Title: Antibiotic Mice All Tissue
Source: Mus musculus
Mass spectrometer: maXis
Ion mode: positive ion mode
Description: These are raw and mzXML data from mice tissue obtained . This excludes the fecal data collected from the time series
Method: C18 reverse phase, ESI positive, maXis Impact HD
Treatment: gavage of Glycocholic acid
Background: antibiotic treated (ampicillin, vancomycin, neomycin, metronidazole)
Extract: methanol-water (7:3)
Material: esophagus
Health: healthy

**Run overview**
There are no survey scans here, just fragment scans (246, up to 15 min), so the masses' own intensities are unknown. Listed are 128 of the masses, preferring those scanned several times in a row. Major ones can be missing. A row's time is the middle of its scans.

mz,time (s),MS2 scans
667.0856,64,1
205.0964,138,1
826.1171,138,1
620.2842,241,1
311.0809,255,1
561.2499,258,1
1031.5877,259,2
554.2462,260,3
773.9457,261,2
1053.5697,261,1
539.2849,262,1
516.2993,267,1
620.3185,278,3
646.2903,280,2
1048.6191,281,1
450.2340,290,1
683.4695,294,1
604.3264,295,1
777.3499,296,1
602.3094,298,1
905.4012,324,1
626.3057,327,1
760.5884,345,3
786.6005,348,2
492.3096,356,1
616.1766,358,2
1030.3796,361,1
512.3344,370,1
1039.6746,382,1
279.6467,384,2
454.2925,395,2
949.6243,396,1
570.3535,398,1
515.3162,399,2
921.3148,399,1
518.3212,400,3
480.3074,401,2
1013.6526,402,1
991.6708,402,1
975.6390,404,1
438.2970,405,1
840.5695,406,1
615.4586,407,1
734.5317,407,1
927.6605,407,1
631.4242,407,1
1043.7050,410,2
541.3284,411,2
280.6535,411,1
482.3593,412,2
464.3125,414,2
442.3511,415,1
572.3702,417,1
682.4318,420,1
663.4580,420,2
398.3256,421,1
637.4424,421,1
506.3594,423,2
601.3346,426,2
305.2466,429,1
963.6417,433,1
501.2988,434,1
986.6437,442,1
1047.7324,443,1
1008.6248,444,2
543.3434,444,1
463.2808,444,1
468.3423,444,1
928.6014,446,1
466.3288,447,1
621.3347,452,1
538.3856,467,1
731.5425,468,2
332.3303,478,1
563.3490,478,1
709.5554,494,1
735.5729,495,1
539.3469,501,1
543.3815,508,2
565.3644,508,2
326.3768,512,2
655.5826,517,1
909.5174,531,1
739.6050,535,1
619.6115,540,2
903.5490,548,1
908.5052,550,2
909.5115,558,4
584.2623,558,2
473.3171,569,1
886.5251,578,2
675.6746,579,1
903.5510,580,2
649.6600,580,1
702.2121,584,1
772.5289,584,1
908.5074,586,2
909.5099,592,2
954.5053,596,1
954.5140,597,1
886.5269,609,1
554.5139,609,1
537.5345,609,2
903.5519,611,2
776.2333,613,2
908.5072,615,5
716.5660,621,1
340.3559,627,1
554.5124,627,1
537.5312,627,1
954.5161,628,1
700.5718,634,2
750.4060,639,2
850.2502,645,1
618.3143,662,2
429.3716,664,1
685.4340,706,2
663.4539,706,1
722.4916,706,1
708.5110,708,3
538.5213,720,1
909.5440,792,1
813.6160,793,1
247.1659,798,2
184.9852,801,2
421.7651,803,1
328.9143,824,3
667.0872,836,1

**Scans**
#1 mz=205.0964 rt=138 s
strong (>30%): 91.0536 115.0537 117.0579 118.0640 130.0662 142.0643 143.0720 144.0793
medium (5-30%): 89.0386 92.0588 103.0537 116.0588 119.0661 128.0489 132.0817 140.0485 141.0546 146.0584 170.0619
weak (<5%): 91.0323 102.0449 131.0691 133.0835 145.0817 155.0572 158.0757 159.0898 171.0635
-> [M+H]+ of Tryptophan (C11H12N2O2); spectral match. NC(Cc1c[nH]c2ccccc12)C(=O)O.
Peak formulas, by exact mass:
89.0386 C7H5+ (C4H8N2O2 lost)
91.0536 C7H7+ (C4H6N2O2 lost)
103.0537 C8H7+ (C3H6N2O2 lost)
115.0537 C9H7+ (C2H6N2O2 lost)
117.0579 C8H7N+•
118.0640 C8H8N+ (piece *c1c[nH]c2ccccc12)
128.0489 C9H6N+ (C2H7NO2 lost)
140.0485 C10H6N+
142.0643 C10H8N+ (CH5NO2 lost)
143.0720 C10H9N+•
144.0793 C10H10N+ (CH3NO2 lost)

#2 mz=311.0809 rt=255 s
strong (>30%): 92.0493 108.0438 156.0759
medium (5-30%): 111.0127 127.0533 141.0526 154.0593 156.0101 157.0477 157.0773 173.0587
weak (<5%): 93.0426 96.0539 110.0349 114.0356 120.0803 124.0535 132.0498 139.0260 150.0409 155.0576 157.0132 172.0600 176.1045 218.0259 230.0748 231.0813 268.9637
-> [M+H]+ of C12H14N4O4S. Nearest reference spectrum Sulfadimethoxine, COc1cc(NS(=O)(=O)c2ccc(N)cc2)nc(OC)n1; the fit is partial, so an isomer is as likely. Ambiguous: Sulfadoxine (COc1ncnc(NS(=O)(=O)c2ccc(N)cc2)c1OC) fits too.
Peak formulas, by exact mass:
92.0493 C6H6N+
108.0438 C6H6NO+
127.0533 C10H7+ (C2H8N4O4S lost)
141.0526 C5H7N3O2+•
156.0101 C6H6NO2S+ (C6H9N3O2 lost)
156.0759 C6H10N3O2+ (C6H5NO2S lost)
218.0259 C11H8NO2S+ (CH7N3O2 lost)

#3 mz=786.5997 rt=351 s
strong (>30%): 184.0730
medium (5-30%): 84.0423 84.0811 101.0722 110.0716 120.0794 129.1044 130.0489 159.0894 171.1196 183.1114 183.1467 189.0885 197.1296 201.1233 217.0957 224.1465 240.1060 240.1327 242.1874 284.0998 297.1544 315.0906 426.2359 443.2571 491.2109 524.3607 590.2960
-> [M+H]+ of PC 36:2, C44H84NO8P (rule-based lipid annotation).
Peak formulas, by exact mass:
84.0811 C5H10N+
120.0794 C8H10N+
130.0489 C5H8NO3+
197.1296 C8H22O3P+

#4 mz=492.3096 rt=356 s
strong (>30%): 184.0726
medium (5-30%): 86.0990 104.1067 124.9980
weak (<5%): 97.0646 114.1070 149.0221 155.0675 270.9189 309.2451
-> LPC 16:2, C24H46NO7P, [M+H]+; lysophosphatidylcholine by its class-specific fragments. The chain is known only by its carbons and double bonds.
Peak formulas, by exact mass:
97.0646 C6H9O+
104.1067 C5H14NO+

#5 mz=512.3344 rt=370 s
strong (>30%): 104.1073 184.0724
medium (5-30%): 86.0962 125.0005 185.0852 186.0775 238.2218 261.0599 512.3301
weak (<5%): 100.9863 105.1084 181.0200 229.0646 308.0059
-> Tentatively the lipid LPC 16:0;O (C24H50NO8P, [M+H]+). Estimated probability 0.96.
Peak formulas, by exact mass:
86.0962 C5H12N+
100.9863 C3HO4+
104.1073 C5H14NO+
512.3301 precursor

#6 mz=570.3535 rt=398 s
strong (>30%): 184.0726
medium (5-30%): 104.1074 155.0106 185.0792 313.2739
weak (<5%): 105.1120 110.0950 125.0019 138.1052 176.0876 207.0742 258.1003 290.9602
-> Lipid: LPC 22:5 (C30H52NO7P, [M+H]+).
Peak formulas, by exact mass:
104.1074 C5H14NO+
155.0106 C3H8O5P+
185.0792 C9H13O4+
313.2739 C19H37O3+

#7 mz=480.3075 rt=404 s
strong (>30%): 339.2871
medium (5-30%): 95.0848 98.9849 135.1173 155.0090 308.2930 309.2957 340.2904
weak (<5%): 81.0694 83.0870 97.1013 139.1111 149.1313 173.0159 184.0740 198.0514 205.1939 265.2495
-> Lipid: LPE 18:1 (C23H46NO7P, [M+H]+).
Peak formulas, by exact mass:
95.0848 C7H11+
135.1173 C10H15+
155.0090 C3H8O5P+
308.2930 C20H38NO+ (C3H9O6P lost)
339.2871 C21H39O3+ (C2H8NO4P lost)

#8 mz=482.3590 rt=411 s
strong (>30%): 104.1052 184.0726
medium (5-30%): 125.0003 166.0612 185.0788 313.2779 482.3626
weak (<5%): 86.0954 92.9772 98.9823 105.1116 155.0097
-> LPC O-16:0, C24H52NO6P, [M+H]+ (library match).
Peak formulas, by exact mass:
86.0954 C5H12N+
125.0003 C2H6O4P+
166.0612 C5H13NO3P+
482.3626 precursor

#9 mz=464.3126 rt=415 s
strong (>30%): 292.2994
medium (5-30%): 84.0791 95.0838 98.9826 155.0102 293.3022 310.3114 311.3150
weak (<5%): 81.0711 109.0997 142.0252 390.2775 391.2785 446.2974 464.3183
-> Tentatively the lipid LPE O-18:2 (C23H46NO6P, [M+H]+). This scan alone may not settle the call. Estimated probability 0.52.
Peak formulas, by exact mass:
155.0102 C3H8O5P+
292.2994 C20H38N+ (C3H9O6P lost)
390.2775 C20H41NO4P+ (C3H6O2 lost)

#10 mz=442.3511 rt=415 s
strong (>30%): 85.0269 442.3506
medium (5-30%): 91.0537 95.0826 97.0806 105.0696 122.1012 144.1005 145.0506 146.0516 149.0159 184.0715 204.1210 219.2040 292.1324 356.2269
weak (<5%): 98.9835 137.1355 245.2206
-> Fragments are those of a acylcarnitine. Mass fits CAR 18:1;O, C25H47NO5, as [M+H]+.
Peak formulas, by exact mass:
91.0537 C7H7+
105.0696 C8H9+
144.1005 C7H14NO2+
442.3506 precursor

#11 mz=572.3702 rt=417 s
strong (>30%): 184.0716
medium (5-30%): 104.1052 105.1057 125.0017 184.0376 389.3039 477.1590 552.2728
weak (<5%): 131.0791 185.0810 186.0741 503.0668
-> lysophosphatidylcholine; LPC 22:4; C30H54NO7P; [M+H]+. The chain is known only by its carbons and double bonds.
Peak formulas, by exact mass:
184.0376 C11H6NO2+
185.0810 C9H13O4+
389.3039 C25H41O3+ (C5H14NO4P lost)

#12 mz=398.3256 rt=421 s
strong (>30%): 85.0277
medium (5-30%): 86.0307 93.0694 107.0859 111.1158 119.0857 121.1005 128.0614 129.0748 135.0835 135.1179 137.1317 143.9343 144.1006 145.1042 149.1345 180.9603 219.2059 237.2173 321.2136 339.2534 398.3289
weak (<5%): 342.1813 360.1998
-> CAR 16:1, C23H43NO4, [M+H]+; acylcarnitine by its class-specific fragments.
Peak formulas, by exact mass:
85.0277 C4H5O2+
93.0694 C7H9+
107.0859 C8H11+
111.1158 C8H15+
119.0857 C9H11+
121.1005 C9H13+
137.1317 C10H17+
144.1006 C7H14NO2+
339.2534 C20H35O4+ (C3H9N lost)
398.3289 precursor

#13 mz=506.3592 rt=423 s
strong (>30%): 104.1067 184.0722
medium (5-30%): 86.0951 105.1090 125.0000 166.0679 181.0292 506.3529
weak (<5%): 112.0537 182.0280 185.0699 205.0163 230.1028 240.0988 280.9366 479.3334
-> Tentatively the lipid LPC O-18:2 (C26H52NO6P, [M+H]+). Estimated probability 0.50.
Peak formulas, by exact mass:
104.1067 C5H14NO+
125.0000 C2H6O4P+
506.3529 precursor

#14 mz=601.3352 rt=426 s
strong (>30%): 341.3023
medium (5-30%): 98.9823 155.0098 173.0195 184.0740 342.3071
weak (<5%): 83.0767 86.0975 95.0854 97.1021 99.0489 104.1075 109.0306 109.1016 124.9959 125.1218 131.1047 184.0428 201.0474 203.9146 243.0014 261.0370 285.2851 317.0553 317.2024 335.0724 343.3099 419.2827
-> Probably LPI 18:0, C27H53O12P, as [M+H]+. Estimated probability 0.76.
Peak formulas, by exact mass:
155.0098 C3H8O5P+
173.0195 C3H10O6P+
341.3023 C21H41O3+

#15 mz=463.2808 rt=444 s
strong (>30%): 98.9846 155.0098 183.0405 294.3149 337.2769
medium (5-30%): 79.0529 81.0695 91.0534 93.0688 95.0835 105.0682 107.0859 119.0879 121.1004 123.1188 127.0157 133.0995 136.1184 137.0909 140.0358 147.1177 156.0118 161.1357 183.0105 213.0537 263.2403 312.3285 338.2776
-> [M+H]+ of C23H43O7P; a weak lead is CCCCCC=CCC=CCCCCCCCC(=O)OCC(O)COP(=O)(O)OCC or something close to it. Estimated probability 0.55. Class: Glycerophospholipids.
Peak formulas, by exact mass:
81.0695 C6H9+
91.0534 C7H7+
93.0688 C7H9+
98.9846 H4O4P+
107.0859 C8H11+
121.1004 C9H13+
127.0157 C2H8O4P+
155.0098 C3H8O5P+
183.0405 C5H12O5P+

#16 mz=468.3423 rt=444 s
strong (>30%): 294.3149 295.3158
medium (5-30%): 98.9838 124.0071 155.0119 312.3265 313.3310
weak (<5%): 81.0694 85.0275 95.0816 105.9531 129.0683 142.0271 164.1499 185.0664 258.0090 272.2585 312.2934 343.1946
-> Probably LPE O-18:0, C23H50NO6P, as [M+H]+. Estimated probability 0.85.
Peak formulas, by exact mass:
81.0694 C6H9+
85.0275 C4H5O2+
98.9838 H4O4P+
272.2585 C16H34NO2+ (C7H17O4P lost)
294.3149 C20H40N+
312.3265 C20H42NO+ (C3H9O5P lost)

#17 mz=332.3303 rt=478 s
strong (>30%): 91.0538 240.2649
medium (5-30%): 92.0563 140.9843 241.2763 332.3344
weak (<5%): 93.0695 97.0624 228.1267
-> [M]+ of C23H42N; probably Benzyl-dimethyl-tetradecylammonium, CCCCCCCCCCCCCC[N+](C)(C)Cc1ccccc1 or a near isomer. Estimated probability 0.90. Class: Benzene and substituted derivatives. This scan alone may not settle the call.
Peak formulas, by exact mass:
91.0538 C7H7+
93.0695 C7H9+

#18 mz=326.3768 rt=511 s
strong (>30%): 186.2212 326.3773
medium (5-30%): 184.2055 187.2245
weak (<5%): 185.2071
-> [M]+ of C22H48N: Didecyl-dimethylammonium, CCCCCCCCCC[N+](C)(C)CCCCCCCCCC, or an isomer much like it. Estimated probability 0.95. Class: Organonitrogen compounds.
Candidates for C22H48N [M]+, with the chance of each:
Didecyl-dimethylammonium, CCCCCCCCCC[N+](C)(C)CCCCCCCCCC (48%)
something else (52%)
Peak formulas, by exact mass:
184.2055 C12H26N+ (C10H22 lost)
186.2212 C12H28N+ (C10H20 lost)
326.3773 precursor

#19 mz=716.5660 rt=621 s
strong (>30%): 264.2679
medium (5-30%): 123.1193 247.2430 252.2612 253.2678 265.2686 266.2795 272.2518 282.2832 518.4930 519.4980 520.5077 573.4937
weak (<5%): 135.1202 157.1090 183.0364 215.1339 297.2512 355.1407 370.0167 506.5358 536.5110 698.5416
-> Probably HexCer 34:1;O3, C40H77NO9, as [M+H]+. This scan alone may not settle the call. Estimated probability 0.71.
Peak formulas, by exact mass:
264.2679 C18H34N+
518.4930 C34H64NO2+ (C6H14O7 lost)
520.5077 C34H66NO2+ (C6H12O7 lost)

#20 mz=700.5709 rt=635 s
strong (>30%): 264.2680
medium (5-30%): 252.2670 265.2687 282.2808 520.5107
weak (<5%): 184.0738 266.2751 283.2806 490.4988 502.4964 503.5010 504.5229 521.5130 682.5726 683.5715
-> The fragments point to hexosylceramide: HexCer 18:1;O2/16:0, C40H77NO8, [M+H]+.
Peak formulas, by exact mass:
252.2670 C17H34N+
264.2680 C18H34N+

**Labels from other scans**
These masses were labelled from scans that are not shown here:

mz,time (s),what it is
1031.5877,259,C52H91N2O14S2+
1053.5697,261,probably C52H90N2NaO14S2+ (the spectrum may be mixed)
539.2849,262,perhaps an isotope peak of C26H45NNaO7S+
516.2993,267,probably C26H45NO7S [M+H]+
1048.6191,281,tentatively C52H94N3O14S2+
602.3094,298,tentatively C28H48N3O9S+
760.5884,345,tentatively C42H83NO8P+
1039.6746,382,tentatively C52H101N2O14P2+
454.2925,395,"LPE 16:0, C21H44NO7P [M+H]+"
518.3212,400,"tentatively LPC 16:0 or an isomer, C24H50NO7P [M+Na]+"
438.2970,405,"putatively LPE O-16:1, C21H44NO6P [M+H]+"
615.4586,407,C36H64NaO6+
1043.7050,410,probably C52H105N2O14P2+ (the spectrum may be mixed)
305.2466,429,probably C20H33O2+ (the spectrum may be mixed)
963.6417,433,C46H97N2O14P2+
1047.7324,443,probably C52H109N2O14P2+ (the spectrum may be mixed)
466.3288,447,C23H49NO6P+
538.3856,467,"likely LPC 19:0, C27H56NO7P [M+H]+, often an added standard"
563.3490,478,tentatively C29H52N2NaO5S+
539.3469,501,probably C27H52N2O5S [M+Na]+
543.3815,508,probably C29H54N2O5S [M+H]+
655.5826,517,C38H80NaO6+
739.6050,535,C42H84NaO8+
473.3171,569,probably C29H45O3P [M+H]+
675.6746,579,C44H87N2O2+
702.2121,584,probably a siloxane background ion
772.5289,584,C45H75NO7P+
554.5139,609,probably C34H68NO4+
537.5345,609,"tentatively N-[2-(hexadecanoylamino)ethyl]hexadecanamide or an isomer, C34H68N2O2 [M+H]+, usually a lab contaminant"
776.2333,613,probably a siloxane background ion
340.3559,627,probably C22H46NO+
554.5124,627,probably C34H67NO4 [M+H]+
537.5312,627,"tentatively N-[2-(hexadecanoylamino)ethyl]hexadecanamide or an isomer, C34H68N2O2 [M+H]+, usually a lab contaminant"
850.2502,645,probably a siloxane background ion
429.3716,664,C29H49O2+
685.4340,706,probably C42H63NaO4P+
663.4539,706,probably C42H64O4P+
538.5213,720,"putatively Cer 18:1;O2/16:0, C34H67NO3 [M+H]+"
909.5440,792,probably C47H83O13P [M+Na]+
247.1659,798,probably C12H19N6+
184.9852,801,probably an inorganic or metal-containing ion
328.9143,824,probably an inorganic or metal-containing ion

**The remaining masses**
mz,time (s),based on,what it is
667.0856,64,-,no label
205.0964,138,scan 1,"putatively Tryptophan, C11H12N2O2 [M+H]+"
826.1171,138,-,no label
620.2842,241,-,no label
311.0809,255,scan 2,"tentatively Sulfadimethoxine or an isomer, C12H14N4O4S [M+H]+, often an added standard"
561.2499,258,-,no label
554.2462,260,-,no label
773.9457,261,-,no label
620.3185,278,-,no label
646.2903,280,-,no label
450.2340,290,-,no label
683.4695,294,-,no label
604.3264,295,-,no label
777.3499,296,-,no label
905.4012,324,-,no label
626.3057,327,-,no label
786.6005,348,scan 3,"PC 36:2, C44H84NO8P [M+H]+"
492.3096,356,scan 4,"LPC 16:2, C24H46NO7P [M+H]+"
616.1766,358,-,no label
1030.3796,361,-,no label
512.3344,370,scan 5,"tentatively LPC 16:0;O, C24H50NO8P [M+H]+"
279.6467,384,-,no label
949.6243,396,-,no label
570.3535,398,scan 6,"LPC 22:5, C30H52NO7P [M+H]+"
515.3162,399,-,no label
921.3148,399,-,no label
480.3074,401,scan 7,"LPE 18:1, C23H46NO7P [M+H]+"
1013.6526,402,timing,probably [2M+Na]+ of the molecule that gives 518.3212 (tentatively LPC 16:0 or an isomer)
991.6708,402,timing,probably [2M+H]+ of the molecule that gives 518.3212 (tentatively LPC 16:0 or an isomer)
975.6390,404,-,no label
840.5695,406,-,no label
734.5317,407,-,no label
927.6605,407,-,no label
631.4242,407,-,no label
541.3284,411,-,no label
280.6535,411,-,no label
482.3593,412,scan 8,"putatively LPC O-16:0, C24H52NO6P [M+H]+"
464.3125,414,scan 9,"tentatively LPE O-18:2, C23H46NO6P [M+H]+"
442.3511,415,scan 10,"CAR 18:1;O, C25H47NO5 [M+H]+"
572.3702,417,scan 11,"LPC 22:4, C30H54NO7P [M+H]+"
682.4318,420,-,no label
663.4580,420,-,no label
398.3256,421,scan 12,"CAR 16:1, C23H43NO4 [M+H]+"
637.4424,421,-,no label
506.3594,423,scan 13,"tentatively LPC O-18:2, C26H52NO6P [M+H]+"
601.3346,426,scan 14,"likely LPI 18:0, C27H53O12P [M+H]+"
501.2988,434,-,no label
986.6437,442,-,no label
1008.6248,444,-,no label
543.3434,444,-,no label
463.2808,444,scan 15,"tentatively CCCCCC=CCC=CCCCCCCCC(=O)OCC(O)COP(=O)(O)OCC or an isomer, C23H43O7P [M+H]+"
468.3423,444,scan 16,"likely LPE O-18:0, C23H50NO6P [M+H]+"
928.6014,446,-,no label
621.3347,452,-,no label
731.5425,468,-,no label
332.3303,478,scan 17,"likely Benzyl-dimethyl-tetradecylammonium or an isomer, C23H42N [M]+, usually a lab contaminant"
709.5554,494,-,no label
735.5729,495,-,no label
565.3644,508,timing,probably [M+Na]+ of the molecule that gives 543.3815 (C29H54N2O5S)
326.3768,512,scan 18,"Didecyl-dimethylammonium or an isomer, C22H48N [M]+, usually a lab contaminant"
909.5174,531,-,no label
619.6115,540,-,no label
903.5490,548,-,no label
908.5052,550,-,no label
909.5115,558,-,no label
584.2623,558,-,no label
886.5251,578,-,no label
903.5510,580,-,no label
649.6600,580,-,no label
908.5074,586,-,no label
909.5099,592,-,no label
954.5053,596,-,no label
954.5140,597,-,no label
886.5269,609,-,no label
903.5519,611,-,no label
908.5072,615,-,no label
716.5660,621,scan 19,"likely HexCer 34:1;O3, C40H77NO9 [M+H]+"
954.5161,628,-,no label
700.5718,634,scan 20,"HexCer 18:1;O2/16:0, C40H77NO8 [M+H]+"
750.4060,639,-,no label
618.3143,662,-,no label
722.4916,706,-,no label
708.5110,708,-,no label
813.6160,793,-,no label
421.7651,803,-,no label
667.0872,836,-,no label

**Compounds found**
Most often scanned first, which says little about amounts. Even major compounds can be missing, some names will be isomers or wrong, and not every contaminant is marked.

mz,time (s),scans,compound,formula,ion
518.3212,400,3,tentatively LPC 16:0 or an isomer,C24H50NO7P,[M+Na]+
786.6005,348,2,PC 36:2,C44H84NO8P,[M+H]+
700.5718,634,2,HexCer 18:1;O2/16:0,C40H77NO8,[M+H]+
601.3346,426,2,likely LPI 18:0,C27H53O12P,[M+H]+
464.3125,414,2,tentatively LPE O-18:2,C23H46NO6P,[M+H]+
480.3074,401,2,LPE 18:1,C23H46NO7P,[M+H]+
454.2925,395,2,LPE 16:0,C21H44NO7P,[M+H]+
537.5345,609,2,"tentatively N-[2-(hexadecanoylamino)ethyl]hexadecanamide or an isomer, usually a lab contaminant",C34H68N2O2,[M+H]+
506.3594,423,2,tentatively LPC O-18:2,C26H52NO6P,[M+H]+
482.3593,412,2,putatively LPC O-16:0,C24H52NO6P,[M+H]+
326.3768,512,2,"Didecyl-dimethylammonium or an isomer, usually a lab contaminant",C22H48N,[M]+
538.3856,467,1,"likely LPC 19:0, often an added standard",C27H56NO7P,[M+H]+
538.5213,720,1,putatively Cer 18:1;O2/16:0,C34H67NO3,[M+H]+
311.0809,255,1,"tentatively Sulfadimethoxine or an isomer, often an added standard",C12H14N4O4S,[M+H]+
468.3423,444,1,likely LPE O-18:0,C23H50NO6P,[M+H]+
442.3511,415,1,CAR 18:1;O,C25H47NO5,[M+H]+
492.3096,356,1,LPC 16:2,C24H46NO7P,[M+H]+
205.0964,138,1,putatively Tryptophan,C11H12N2O2,[M+H]+
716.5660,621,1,likely HexCer 34:1;O3,C40H77NO9,[M+H]+
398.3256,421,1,CAR 16:1,C23H43NO4,[M+H]+
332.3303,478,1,"likely Benzyl-dimethyl-tetradecylammonium or an isomer, usually a lab contaminant",C23H42N,[M]+
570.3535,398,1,LPC 22:5,C30H52NO7P,[M+H]+
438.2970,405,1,putatively LPE O-16:1,C21H44NO6P,[M+H]+
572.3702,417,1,LPC 22:4,C30H54NO7P,[M+H]+
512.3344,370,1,tentatively LPC 16:0;O,C24H50NO8P,[M+H]+
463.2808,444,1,tentatively CCCCCC=CCC=CCCCCCCCC(=O)OCC(O)COP(=O)(O)OCC or an isomer,C23H43O7P,[M+H]+